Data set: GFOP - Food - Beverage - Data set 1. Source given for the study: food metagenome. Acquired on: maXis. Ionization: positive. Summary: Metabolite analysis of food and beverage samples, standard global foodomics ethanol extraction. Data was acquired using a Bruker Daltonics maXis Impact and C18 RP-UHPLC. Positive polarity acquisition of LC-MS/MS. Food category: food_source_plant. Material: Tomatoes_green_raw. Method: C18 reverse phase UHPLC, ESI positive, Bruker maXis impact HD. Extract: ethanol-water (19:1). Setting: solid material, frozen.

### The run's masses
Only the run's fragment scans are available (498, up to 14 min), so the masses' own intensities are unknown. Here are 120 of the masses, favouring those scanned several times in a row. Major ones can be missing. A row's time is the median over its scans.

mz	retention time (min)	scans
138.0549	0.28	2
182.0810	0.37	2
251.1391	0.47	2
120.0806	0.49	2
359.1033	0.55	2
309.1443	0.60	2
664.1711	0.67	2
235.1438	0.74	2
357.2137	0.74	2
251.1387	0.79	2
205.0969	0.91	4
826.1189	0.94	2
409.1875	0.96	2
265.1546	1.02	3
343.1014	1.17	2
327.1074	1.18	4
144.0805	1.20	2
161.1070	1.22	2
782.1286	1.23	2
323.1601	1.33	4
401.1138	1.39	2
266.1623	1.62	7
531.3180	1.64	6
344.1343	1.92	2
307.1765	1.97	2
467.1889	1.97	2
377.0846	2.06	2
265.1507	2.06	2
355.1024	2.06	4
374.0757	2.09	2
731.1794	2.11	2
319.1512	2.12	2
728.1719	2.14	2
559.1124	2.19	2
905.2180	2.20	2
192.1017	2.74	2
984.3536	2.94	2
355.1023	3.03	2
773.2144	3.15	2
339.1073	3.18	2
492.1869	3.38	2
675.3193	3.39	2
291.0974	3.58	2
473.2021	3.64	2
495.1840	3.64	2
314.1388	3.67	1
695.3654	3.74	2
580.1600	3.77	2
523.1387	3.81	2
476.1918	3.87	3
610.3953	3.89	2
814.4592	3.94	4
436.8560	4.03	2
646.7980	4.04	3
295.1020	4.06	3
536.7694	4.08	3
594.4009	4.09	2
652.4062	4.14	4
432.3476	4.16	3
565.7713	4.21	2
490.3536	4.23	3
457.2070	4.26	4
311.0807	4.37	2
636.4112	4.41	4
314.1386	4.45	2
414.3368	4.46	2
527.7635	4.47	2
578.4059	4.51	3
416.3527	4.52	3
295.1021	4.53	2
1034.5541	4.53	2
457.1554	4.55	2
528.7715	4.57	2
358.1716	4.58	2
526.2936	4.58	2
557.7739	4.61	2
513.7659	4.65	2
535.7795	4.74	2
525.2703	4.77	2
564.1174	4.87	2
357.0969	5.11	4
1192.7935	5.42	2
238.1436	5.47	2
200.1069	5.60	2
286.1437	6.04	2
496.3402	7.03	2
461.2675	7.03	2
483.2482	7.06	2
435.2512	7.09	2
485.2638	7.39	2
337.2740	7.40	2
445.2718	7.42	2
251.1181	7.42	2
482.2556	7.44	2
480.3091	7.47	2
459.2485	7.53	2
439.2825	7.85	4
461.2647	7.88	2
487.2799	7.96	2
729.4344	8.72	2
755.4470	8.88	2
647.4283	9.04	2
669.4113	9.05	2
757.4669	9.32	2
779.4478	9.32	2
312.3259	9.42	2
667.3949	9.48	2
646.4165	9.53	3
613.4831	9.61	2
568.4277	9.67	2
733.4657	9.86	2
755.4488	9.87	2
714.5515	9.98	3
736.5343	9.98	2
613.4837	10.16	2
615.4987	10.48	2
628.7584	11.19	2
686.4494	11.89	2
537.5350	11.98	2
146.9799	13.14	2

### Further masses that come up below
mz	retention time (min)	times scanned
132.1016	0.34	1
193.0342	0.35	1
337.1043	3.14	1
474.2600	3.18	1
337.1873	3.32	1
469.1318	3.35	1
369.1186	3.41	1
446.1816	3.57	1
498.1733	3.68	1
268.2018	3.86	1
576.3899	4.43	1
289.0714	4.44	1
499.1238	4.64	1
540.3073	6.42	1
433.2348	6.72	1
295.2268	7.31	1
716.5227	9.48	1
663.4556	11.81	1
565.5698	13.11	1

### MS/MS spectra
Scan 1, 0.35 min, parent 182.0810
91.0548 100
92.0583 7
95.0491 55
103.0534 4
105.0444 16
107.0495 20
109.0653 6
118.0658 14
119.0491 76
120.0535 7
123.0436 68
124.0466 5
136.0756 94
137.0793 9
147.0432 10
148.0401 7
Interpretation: Tyrosine, C9H11NO3, [M+H]+, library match (level 2). SMILES NC(Cc1ccc(O)cc1)C(=O)O. (Carboxylic acids and derivatives).
Assigned peaks: 147.0432: C9H7O2+; 136.0756: C8H10NO+ tyrosine immonium; 123.0436: C7H7O2+; 119.0491: C8H7O+; 118.0658: C8H8N+; 109.0653: C7H9O+; 107.0495: C7H7O+ hydroxybenzyl; 103.0534: C8H7+; 95.0491: C6H7O+; 91.0548: C7H7+ benzyl/tropylium

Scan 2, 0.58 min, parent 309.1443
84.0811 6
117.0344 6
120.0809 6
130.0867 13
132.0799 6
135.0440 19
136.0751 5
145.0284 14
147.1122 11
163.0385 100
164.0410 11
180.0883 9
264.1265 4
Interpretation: C15H20N2O5, [M+H]+: Caffeoyl lysine or an isomer (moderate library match). NC(CCCCNC(=O)C=Cc1ccc(O)c(O)c1)C(=O)O.
Assigned peaks: 163.0385: C9H7O3+; 147.1122: C6H15N2O2+; 145.0284: C9H5O2+; 135.0440: C8H7O2+; 130.0867: C6H12NO2+; 84.0811: C5H10N+

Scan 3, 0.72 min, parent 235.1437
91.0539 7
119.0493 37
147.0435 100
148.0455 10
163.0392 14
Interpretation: [M+H]+ of C13H18N2O2; best candidate, uncertain: Coumaroyl putrescin, NCCCCNC(=O)C=Cc1ccc(O)cc1. Likely class: Cinnamic acids and derivatives.
Candidates for C13H18N2O2 [M+H]+, with the chance of each: Coumaroyl putrescin, NCCCCNC(=O)C=Cc1ccc(O)cc1, p=57%; other, p=43%
Assigned peaks: 147.0435: C9H7O2+; 119.0493: C8H7O+; 91.0539: C7H7+

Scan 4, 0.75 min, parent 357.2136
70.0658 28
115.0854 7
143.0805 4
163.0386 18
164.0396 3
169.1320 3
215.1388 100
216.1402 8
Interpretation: [M+H]+ of C16H28N4O5; a weak lead is CC(N)C(=O)NC(C)C(=O)N1CCCC1C(=O)NC(C(=O)O)C(C)C or something close to it. Likely class: Polypeptides.
Assigned peaks: 215.1388: C10H19N2O3+; 163.0386: C9H7O3+; 143.0805: C6H11N2O2+; 115.0854: C5H11N2O+; 70.0658: C4H8N+

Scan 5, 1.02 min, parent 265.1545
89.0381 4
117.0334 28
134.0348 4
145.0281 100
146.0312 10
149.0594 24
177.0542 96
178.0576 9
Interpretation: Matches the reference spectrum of Feruloylputrescine. Formula C14H20N2O3, ion [M+H]+, structure COc1cc(C=CC(=O)NCCCCN)ccc1O.
Assigned peaks: 177.0542: C10H9O3+ feruloyl acylium; 149.0594: C9H9O2+; 145.0281: C9H5O2+; 117.0334: C8H5O+; 89.0381: C7H5+

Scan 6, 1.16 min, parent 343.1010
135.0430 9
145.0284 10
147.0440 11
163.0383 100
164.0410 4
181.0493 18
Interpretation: [M+H]+ of C15H18O9; probably Caffeic acid hexoside, O=C(C=Cc1ccc(O)c(O)c1)OC1OC(CO)C(O)C(O)C1O or a near isomer.
Candidates for C15H18O9 [M+H]+, with the chance of each: Caffeic acid hexoside, O=C(C=Cc1ccc(O)c(O)c1)OC1OC(CO)C(O)C(O)C1O, p=30%; Caffeic acid 3-glucoside, O=C(O)C=Cc1ccc(O)c(OC2OC(CO)C(O)C(O)C2O)c1, p=4%; other, p=66%
Assigned peaks: 181.0493: C9H9O4+; 163.0383: C9H7O3+; 147.0440: C9H7O2+; 145.0284: C9H5O2+; 135.0430: C8H7O2+

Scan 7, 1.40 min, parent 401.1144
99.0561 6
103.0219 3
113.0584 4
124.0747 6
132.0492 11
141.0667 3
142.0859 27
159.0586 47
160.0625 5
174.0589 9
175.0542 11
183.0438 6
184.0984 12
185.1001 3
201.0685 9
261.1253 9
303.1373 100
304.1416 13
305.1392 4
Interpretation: [M+H]+ of C13H25N2O8PS; best candidate, uncertain: S-acetylphosphopantotheine, CC(=O)SCCNC(=O)CCNC(=O)C(O)C(C)(C)COP(=O)(O)O.
Candidates for C13H25N2O8PS [M+H]+, with the chance of each: S-acetylphosphopantotheine, CC(=O)SCCNC(=O)CCNC(=O)C(O)C(C)(C)COP(=O)(O)O, p=69%; other, p=31%
Assigned peaks: 303.1373: C13H23N2O4S+; 201.0685: C8H13N2O2S+; 184.0984: C12H12N2+•; 159.0586: C6H11N2OS+; 142.0859: C7H12NO2+; 124.0747: C7H10NO+; 99.0561: C4H7N2O+

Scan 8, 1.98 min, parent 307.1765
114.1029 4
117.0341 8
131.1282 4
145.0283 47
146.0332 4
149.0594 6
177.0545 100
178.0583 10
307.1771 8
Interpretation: Putatively Feruloyl agmatine (C15H22N4O3, [M+H]+): COc1cc(C=CC(=O)NCCCCN=C(N)N)ccc1O. (Phenylpropanoids and polyketides / Cinnamic acids and derivatives).
Assigned peaks: 307.1771: precursor; 177.0545: C10H9O3+ feruloyl acylium; 149.0594: C9H9O2+; 145.0283: C9H5O2+; 131.1282: C5H15N4+; 117.0341: C8H5O+; 114.1029: C5H12N3+

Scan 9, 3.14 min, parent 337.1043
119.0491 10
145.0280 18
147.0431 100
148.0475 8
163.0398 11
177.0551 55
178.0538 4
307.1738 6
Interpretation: [M+Na]+ of C18H18O5; best candidate, uncertain: Diethylene glycol dibenzoate, O=C(OCCOCCOC(=O)c1ccccc1)c1ccccc1. Another ion of the same compound would help confirm this.
Assigned peaks: 177.0551: C10H9O3+; 147.0431: C9H7O2+; 145.0280: C9H5O2+; 119.0491: C8H7O+

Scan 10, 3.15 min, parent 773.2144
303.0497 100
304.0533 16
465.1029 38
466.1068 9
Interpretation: [M+H]+ of C33H40O21; a weak lead is CC1OC(OCC2OC(Oc3cc(O)c4c(=O)c(OC5OC(CO)C(O)C(O)C5O)c(-c5ccc(O)c(O)c5)oc4c3)C(O)C(O)C2O)C(O)C(O)C1O or something close to it. Likely class: Flavonoids.
Assigned peaks: 465.1029: C21H21O12+; 303.0497: C15H11O7+

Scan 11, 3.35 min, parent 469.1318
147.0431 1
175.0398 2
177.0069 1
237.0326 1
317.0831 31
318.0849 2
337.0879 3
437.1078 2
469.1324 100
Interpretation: [M+Na]+ of C19H26O12; probably Gaultherin, COC(=O)c1ccccc1OC1OC(COC2OCC(O)C(O)C2O)C(O)C(O)C1O or a near isomer. Likely class: Organooxygen compounds.
Candidates for C19H26O12 [M+Na]+, with the chance of each: Gaultherin, COC(=O)c1ccccc1OC1OC(COC2OCC(O)C(O)C2O)C(O)C(O)C1O, p=39%; other, p=61%
Assigned peaks: 469.1324: precursor; 337.0879: C14H18NaO8+; 317.0831: C11H18NaO9+; 147.0431: C9H7O2+

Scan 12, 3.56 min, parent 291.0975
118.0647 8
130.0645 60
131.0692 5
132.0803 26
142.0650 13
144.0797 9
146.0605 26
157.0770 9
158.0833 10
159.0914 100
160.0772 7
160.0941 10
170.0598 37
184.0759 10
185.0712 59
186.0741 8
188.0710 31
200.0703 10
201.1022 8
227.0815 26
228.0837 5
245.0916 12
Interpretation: [M+H]+ of C14H14N2O5; best candidate, uncertain: Malonyltryptophan, O=C(O)CC(=O)NC(Cc1c[nH]c2ccccc12)C(=O)O. Likely class: Carboxylic acids and derivatives.
Candidates for C14H14N2O5 [M+H]+, with the chance of each: Malonyltryptophan, O=C(O)CC(=O)NC(Cc1c[nH]c2ccccc12)C(=O)O, p=67%; other, p=33%
Assigned peaks: 245.0916: C13H13N2O3+; 227.0815: C13H11N2O2+; 201.1022: C12H13N2O+; 200.0703: C12H10NO2+; 188.0710: C11H10NO2+; 185.0712: C11H9N2O+; 184.0759: C12H10NO+; 170.0598: C11H8NO+; 159.0914: C10H11N2+; 146.0605: C9H8NO+; 144.0797: C10H10N+; 142.0650: C10H8N+; 132.0803: C9H10N+; 130.0645: C9H8N+; 118.0647: C8H8N+

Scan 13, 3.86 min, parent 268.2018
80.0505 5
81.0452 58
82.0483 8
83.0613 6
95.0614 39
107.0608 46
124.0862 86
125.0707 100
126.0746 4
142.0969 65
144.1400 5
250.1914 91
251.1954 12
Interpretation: [M+H]+ of C14H25N3O2; best candidate, uncertain: CCCCCCCC(=O)NC(CO)Cc1cnc[nH]1. Likely class: Fatty Acyls.
Candidates for C14H25N3O2 [M+H]+, with the chance of each: CCCCCCCC(=O)NC(CO)Cc1cnc[nH]1, p=64%; other, p=36%
Assigned peaks: 250.1914: C14H24N3O+; 142.0969: C6H12N3O+; 125.0707: C6H9N2O+; 124.0862: C6H10N3+; 107.0608: C6H7N2+; 81.0452: C4H5N2+

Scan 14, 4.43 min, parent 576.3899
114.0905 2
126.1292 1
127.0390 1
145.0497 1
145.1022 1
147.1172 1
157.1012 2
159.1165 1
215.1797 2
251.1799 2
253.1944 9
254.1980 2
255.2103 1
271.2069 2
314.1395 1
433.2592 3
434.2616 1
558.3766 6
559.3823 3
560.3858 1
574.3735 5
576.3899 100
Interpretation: [M+H]+ of C33H53NO7; a weak lead is 3beta-{O-glucopyranosyloxy}-22alphaN-spirosol-5-ene, CC1CCC2(NC1)OC1CC3C4CC=C5CC(OC6OC(CO)C(O)C(O)C6O)CCC5(C)C4CCC3(C)C1C2C or something close to it.
Assigned peaks: 576.3899: precursor; 558.3766: C33H52NO6+; 433.2592: C25H37O6+; 314.1395: C18H20NO4+; 255.2103: C19H27+; 253.1944: C19H25+; 251.1799: C19H23+; 215.1797: C16H23+; 159.1165: C12H15+; 157.1012: C12H13+; 147.1172: C11H15+; 145.0497: C6H9O4+; 127.0390: C6H7O3+; 114.0905: C6H12NO+

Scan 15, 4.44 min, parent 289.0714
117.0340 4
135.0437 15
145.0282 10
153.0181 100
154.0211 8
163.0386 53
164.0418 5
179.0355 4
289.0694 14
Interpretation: C15H12O6, seen as [M+H]+. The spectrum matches Eriodictyol, O=C1CC(c2ccc(O)c(O)c2)Oc2cc(O)cc(O)c21 (MSI level 2). The spectrum does not separate it from 3-(3,4-Dihydroxyphenyl)-1-(2,4,6-trihydroxyphenyl)prop-2-en-1-one (O=C(C=Cc1ccc(O)c(O)c1)c1c(O)cc(O)cc1O). Class: Phenylpropanoids and polyketides / Flavonoids.
Assigned peaks: 289.0694: precursor; 163.0386: C9H7O3+; 153.0181: C7H5O4+; 145.0282: C9H5O2+; 135.0437: C8H7O2+; 117.0340: C8H5O+

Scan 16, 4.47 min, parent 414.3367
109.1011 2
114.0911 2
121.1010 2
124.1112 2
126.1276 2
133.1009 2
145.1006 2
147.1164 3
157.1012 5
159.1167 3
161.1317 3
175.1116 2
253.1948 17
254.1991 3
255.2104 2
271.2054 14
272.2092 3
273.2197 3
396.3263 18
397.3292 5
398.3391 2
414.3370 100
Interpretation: C27H43NO2, seen as [M+H]+. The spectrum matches Solasodine, CC1CCC2(NC1)OC1CC3C4CC=C5CC(O)CCC5(C)C4CCC3(C)C1C2C (MSI level 2). Isomers are not excluded.
Assigned peaks: 414.3370: precursor; 396.3263: C27H42NO+; 271.2054: C19H27O+; 253.1948: C19H25+; 175.1116: C12H15O+; 159.1167: C12H15+; 157.1012: C12H13+; 147.1164: C11H15+; 145.1006: C11H13+; 133.1009: C10H13+; 126.1276: C8H16N+; 124.1112: C8H14N+; 121.1010: C9H13+; 114.0911: C6H12NO+; 109.1011: C8H13+

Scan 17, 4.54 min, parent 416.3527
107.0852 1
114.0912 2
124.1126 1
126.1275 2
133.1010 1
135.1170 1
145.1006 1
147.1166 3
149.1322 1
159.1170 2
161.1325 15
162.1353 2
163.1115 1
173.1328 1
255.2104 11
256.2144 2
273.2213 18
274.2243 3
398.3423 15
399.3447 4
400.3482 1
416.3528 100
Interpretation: [M+H]+, C27H45NO2, C1C(O)CCC2(C)C1CCC1C2CCC2(C)C1CC1OC3(CCC(C)CN3)C(C)C12, Tomatidine [level 2] Regioisomers cannot be ruled out by MS2. Belongs to Lipids and lipid-like molecules > Steroids and steroid derivatives.
Assigned peaks: 416.3528: precursor; 398.3423: C27H44NO+; 273.2213: C19H29O+; 255.2104: C19H27+; 161.1325: C12H17+; 159.1170: C12H15+; 147.1166: C11H15+; 145.1006: C11H13+; 135.1170: C10H15+; 126.1275: C8H16N+; 124.1126: C8H14N+; 114.0912: C6H12NO+; 107.0852: C8H11+

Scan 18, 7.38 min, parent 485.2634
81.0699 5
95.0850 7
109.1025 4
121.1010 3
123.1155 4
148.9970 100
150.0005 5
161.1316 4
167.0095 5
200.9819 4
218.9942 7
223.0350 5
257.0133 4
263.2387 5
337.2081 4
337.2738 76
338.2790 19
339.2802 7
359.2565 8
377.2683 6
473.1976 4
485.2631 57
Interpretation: [M+Na]+ of C23H43O7P; a weak lead is CCCCCC=CCC=CCCCCCCCC(=O)OCC(O)COP(=O)(O)OCC or something close to it. Likely class: Glycerophospholipids.
Candidates for C23H43O7P [M+Na]+, with the chance of each: CCCCCC=CCC=CCCCCCCCC(=O)OCC(O)COP(=O)(O)OCC, p=35%; CCCCCC=CCC=CCCCCCCCC(=O)OCC(O)COP(=O)(OC)OC (in silico), p=7%; other, p=58%
Assigned peaks: 485.2631: precursor; 377.2683: C23H37O4+; 359.2565: C21H36NaO3+; 337.2738: C21H37O3+; 161.1316: C12H17+; 148.9970: C2H7NaO4P+; 95.0850: C7H11+; 81.0699: C6H9+

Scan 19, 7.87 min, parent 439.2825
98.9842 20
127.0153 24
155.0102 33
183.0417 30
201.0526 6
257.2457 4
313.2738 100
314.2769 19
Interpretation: [M+H]+ of C21H43O7P; a weak lead is CCCCCCCCCCCCCCCC(=O)OCC(O)COP(=O)(O)OCC or something close to it. Likely class: Glycerophospholipids.
Assigned peaks: 313.2738: C19H37O3+; 201.0526: C5H14O6P+; 183.0417: C5H12O5P+; 155.0102: C3H8O5P+; 127.0153: C2H8O4P+; 98.9842: H4O4P+

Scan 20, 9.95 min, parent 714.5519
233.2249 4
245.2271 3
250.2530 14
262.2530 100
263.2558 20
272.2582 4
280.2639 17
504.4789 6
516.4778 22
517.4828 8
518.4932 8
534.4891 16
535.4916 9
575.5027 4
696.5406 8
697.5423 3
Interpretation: Tentatively the lipid HexCer 34:2;O3 (C40H75NO9, [M+H]+).
Assigned peaks: 696.5406: C40H74NO8+; 534.4891: C34H64NO3+; 518.4932: C34H64NO2+; 516.4778: C34H62NO2+; 504.4789: C33H62NO2+; 280.2639: C18H34NO+; 262.2530: C18H32N+; 250.2530: C17H32N+

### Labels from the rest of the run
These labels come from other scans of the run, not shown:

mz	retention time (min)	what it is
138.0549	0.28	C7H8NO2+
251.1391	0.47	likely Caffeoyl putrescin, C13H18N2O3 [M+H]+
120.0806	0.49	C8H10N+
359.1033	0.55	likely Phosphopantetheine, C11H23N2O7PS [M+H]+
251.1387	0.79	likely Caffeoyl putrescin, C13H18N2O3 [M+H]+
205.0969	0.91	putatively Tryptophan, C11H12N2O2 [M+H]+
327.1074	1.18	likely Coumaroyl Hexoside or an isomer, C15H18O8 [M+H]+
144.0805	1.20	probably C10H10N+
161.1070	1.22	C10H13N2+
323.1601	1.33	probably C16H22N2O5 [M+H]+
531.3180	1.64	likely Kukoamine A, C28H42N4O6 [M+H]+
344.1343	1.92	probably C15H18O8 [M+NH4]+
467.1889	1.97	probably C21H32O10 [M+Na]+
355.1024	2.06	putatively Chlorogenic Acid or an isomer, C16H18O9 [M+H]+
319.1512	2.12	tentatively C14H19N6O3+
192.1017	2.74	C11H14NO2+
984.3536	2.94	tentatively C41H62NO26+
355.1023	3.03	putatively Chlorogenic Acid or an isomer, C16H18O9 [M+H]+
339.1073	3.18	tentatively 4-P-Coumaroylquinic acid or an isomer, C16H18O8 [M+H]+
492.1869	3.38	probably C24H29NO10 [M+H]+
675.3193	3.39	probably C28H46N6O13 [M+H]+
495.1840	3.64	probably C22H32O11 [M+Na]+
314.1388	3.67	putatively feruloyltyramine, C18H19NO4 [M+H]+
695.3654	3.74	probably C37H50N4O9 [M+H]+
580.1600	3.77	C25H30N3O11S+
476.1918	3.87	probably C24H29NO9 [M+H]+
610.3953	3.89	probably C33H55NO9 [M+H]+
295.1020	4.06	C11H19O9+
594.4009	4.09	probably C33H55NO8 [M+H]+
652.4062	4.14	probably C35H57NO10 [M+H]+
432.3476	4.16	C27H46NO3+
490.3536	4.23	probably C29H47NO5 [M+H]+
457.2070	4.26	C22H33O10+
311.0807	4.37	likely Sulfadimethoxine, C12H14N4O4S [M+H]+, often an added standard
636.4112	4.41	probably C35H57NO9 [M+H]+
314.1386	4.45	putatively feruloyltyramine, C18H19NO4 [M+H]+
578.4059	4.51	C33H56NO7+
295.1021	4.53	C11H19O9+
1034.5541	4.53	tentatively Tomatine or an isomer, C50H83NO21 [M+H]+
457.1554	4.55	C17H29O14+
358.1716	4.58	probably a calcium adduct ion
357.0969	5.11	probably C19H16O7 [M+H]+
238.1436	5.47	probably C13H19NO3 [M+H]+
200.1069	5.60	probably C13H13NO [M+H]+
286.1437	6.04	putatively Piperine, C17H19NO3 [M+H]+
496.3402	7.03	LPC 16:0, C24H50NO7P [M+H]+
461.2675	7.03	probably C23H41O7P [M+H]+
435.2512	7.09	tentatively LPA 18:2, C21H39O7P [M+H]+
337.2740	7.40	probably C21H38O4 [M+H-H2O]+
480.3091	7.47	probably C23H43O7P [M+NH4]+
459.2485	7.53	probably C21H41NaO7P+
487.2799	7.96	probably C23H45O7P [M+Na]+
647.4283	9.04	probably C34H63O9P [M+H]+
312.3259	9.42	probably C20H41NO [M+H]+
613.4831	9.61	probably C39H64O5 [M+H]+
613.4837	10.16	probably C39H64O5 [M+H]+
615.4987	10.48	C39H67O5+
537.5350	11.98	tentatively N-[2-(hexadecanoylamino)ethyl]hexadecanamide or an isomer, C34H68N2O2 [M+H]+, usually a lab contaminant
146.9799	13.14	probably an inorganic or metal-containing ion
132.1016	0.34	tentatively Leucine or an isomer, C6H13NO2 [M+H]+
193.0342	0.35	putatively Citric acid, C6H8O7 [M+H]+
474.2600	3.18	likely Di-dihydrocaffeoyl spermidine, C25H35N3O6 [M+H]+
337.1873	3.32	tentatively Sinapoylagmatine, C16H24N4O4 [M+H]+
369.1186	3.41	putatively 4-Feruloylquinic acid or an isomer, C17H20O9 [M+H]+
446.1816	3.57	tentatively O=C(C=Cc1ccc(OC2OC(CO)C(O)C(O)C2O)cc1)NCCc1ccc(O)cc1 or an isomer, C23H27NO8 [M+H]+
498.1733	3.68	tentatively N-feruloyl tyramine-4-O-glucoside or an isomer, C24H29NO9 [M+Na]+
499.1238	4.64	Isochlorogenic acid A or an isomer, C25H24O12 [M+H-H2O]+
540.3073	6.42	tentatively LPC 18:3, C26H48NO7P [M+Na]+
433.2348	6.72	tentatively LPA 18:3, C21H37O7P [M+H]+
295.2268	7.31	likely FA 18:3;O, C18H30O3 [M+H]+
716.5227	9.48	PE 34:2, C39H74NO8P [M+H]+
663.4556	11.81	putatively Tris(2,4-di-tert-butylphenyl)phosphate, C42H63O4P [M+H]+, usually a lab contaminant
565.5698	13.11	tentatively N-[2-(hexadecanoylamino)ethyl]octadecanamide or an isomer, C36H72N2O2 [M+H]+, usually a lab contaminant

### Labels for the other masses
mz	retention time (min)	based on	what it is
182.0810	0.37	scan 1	putatively Tyrosine, C9H11NO3 [M+H]+
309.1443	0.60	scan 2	tentatively Caffeoyl lysine or an isomer, C15H20N2O5 [M+H]+
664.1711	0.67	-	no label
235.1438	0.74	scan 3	tentatively Coumaroyl putrescin, C13H18N2O2 [M+H]+
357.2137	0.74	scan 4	tentatively CC(N)C(=O)NC(C)C(=O)N1CCCC1C(=O)NC(C(=O)O)C(C)C or an isomer, C16H28N4O5 [M+H]+
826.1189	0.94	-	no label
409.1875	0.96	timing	probably [2M+H]+ of the molecule that gives 205.0969 (putatively Tryptophan)
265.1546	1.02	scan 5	putatively Feruloylputrescine, C14H20N2O3 [M+H]+
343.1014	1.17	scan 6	likely Caffeic acid hexoside or an isomer, C15H18O9 [M+H]+
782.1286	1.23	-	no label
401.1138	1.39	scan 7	tentatively S-acetylphosphopantotheine, C13H25N2O8PS [M+H]+
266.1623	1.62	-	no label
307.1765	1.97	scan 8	putatively Feruloyl agmatine, C15H22N4O3 [M+H]+
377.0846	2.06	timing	probably [M+Na]+ of the molecule that gives 355.1024 (putatively Chlorogenic Acid or an isomer)
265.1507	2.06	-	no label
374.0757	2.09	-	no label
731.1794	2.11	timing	probably [2M+Na]+ of the molecule that gives 355.1024 (putatively Chlorogenic Acid or an isomer)
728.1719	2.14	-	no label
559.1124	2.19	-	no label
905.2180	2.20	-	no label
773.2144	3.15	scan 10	tentatively CC1OC(OCC2OC(Oc3cc(O)c4c(=O)c(OC5OC(CO)C(O)C(O)C5O)c(-c5ccc(O)c(O)c5)oc4c3)C(O)C(O)C2O)C(O)C(O)C1O or an isomer, C33H40O21 [M+H]+
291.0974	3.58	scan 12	tentatively Malonyltryptophan, C14H14N2O5 [M+H]+
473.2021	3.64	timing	probably [M+H]+ of the molecule that gives 495.1840 (C22H32O11)
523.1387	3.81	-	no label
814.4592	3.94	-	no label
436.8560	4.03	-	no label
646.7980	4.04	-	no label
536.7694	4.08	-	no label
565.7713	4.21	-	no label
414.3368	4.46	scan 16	putatively Solasodine, C27H43NO2 [M+H]+
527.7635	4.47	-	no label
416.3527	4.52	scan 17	putatively Tomatidine, C27H45NO2 [M+H]+
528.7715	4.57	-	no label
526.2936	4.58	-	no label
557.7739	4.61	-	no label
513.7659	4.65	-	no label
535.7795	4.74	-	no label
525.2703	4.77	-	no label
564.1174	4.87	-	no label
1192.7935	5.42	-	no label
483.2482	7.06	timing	probably [M+Na]+ of the molecule that gives 461.2675 (C23H41O7P)
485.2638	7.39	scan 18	tentatively CCCCCC=CCC=CCCCCCCCC(=O)OCC(O)COP(=O)(O)OCC or an isomer, C23H43O7P [M+Na]+
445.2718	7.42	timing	probably [M+H-H2O]+ of the molecule that gives 480.3091 (C23H43O7P)
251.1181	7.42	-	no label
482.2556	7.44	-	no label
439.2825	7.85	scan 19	tentatively CCCCCCCCCCCCCCCC(=O)OCC(O)COP(=O)(O)OCC or an isomer, C21H43O7P [M+H]+
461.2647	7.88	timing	probably [M+Na]+ of the molecule that gives 439.2825 (tentatively CCCCCCCCCCCCCCCC(=O)OCC(O)COP(=O)(O)OCC or an isomer)
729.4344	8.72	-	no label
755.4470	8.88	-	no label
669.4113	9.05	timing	probably [M+Na]+ of the molecule that gives 647.4283 (C34H63O9P)
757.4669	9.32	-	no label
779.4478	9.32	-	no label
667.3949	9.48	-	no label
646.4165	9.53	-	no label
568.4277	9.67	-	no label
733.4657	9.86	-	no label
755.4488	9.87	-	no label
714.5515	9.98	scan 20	tentatively HexCer 34:2;O3, C40H75NO9 [M+H]+
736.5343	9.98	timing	probably [M+Na]+ of the molecule that gives 714.5515 (tentatively HexCer 34:2;O3)
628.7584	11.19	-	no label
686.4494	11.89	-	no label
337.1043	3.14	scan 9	tentatively Diethylene glycol dibenzoate, C18H18O5 [M+Na]+, usually a lab contaminant
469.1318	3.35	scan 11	likely Gaultherin or an isomer, C19H26O12 [M+Na]+
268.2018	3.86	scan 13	tentatively CCCCCCCC(=O)NC(CO)Cc1cnc[nH]1, C14H25N3O2 [M+H]+
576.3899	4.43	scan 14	tentatively 3beta-{O-glucopyranosyloxy}-22alphaN-spirosol-5-ene or an isomer, C33H53NO7 [M+H]+
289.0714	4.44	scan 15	putatively Eriodictyol or an isomer, C15H12O6 [M+H]+

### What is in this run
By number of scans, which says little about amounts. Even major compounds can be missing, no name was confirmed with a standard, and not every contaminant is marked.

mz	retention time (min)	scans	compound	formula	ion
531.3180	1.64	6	likely Kukoamine A	C28H42N4O6	[M+H]+
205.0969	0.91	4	putatively Tryptophan	C11H12N2O2	[M+H]+
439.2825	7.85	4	tentatively CCCCCCCCCCCCCCCC(=O)OCC(O)COP(=O)(O)OCC or an isomer	C21H43O7P	[M+H]+
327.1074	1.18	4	likely Coumaroyl Hexoside or an isomer	C15H18O8	[M+H]+
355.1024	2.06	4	putatively Chlorogenic Acid or an isomer	C16H18O9	[M+H]+
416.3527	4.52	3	putatively Tomatidine	C27H45NO2	[M+H]+
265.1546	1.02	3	putatively Feruloylputrescine	C14H20N2O3	[M+H]+
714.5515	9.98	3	tentatively HexCer 34:2;O3	C40H75NO9	[M+H]+
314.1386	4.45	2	putatively feruloyltyramine	C18H19NO4	[M+H]+
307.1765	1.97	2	putatively Feruloyl agmatine	C15H22N4O3	[M+H]+
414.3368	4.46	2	putatively Solasodine	C27H43NO2	[M+H]+
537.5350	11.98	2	tentatively N-[2-(hexadecanoylamino)ethyl]hexadecanamide or an isomer, usually a lab contaminant	C34H68N2O2	[M+H]+
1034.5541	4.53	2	tentatively Tomatine or an isomer	C50H83NO21	[M+H]+
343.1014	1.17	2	likely Caffeic acid hexoside or an isomer	C15H18O9	[M+H]+
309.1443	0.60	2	tentatively Caffeoyl lysine or an isomer	C15H20N2O5	[M+H]+
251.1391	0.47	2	likely Caffeoyl putrescin	C13H18N2O3	[M+H]+
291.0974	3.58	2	tentatively Malonyltryptophan	C14H14N2O5	[M+H]+
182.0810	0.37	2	putatively Tyrosine	C9H11NO3	[M+H]+
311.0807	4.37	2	likely Sulfadimethoxine, often an added standard	C12H14N4O4S	[M+H]+
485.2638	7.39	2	tentatively CCCCCC=CCC=CCCCCCCCC(=O)OCC(O)COP(=O)(O)OCC or an isomer	C23H43O7P	[M+Na]+
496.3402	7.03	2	LPC 16:0	C24H50NO7P	[M+H]+
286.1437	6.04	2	putatively Piperine	C17H19NO3	[M+H]+
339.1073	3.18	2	tentatively 4-P-Coumaroylquinic acid or an isomer	C16H18O8	[M+H]+
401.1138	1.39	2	tentatively S-acetylphosphopantotheine	C13H25N2O8PS	[M+H]+
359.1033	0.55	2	likely Phosphopantetheine	C11H23N2O7PS	[M+H]+
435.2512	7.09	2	tentatively LPA 18:2	C21H39O7P	[M+H]+
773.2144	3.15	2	tentatively CC1OC(OCC2OC(Oc3cc(O)c4c(=O)c(OC5OC(CO)C(O)C(O)C5O)c(-c5ccc(O)c(O)c5)oc4c3)C(O)C(O)C2O)C(O)C(O)C1O or an isomer	C33H40O21	[M+H]+
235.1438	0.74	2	tentatively Coumaroyl putrescin	C13H18N2O2	[M+H]+
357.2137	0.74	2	tentatively CC(N)C(=O)NC(C)C(=O)N1CCCC1C(=O)NC(C(=O)O)C(C)C or an isomer	C16H28N4O5	[M+H]+
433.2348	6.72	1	tentatively LPA 18:3	C21H37O7P	[M+H]+
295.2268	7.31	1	likely FA 18:3;O	C18H30O3	[M+H]+
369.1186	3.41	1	putatively 4-Feruloylquinic acid or an isomer	C17H20O9	[M+H]+
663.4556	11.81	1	putatively Tris(2,4-di-tert-butylphenyl)phosphate, usually a lab contaminant	C42H63O4P	[M+H]+
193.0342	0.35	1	putatively Citric acid	C6H8O7	[M+H]+
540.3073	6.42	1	tentatively LPC 18:3	C26H48NO7P	[M+Na]+
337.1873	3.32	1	tentatively Sinapoylagmatine	C16H24N4O4	[M+H]+
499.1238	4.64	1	Isochlorogenic acid A or an isomer	C25H24O12	[M+H-H2O]+
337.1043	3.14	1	tentatively Diethylene glycol dibenzoate, usually a lab contaminant	C18H18O5	[M+Na]+
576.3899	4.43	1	tentatively 3beta-{O-glucopyranosyloxy}-22alphaN-spirosol-5-ene or an isomer	C33H53NO7	[M+H]+
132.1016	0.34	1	tentatively Leucine or an isomer	C6H13NO2	[M+H]+
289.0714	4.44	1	putatively Eriodictyol or an isomer	C15H12O6	[M+H]+
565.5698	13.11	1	tentatively N-[2-(hexadecanoylamino)ethyl]octadecanamide or an isomer, usually a lab contaminant	C36H72N2O2	[M+H]+
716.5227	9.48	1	PE 34:2	C39H74NO8P	[M+H]+
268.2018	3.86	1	tentatively CCCCCCCC(=O)NC(CO)Cc1cnc[nH]1	C14H25N3O2	[M+H]+
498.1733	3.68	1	tentatively N-feruloyl tyramine-4-O-glucoside or an isomer	C24H29NO9	[M+Na]+
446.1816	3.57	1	tentatively O=C(C=Cc1ccc(OC2OC(CO)C(O)C(O)C2O)cc1)NCCc1ccc(O)cc1 or an isomer	C23H27NO8	[M+H]+
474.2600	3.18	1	likely Di-dihydrocaffeoyl spermidine	C25H35N3O6	[M+H]+
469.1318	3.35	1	likely Gaultherin or an isomer	C19H26O12	[M+Na]+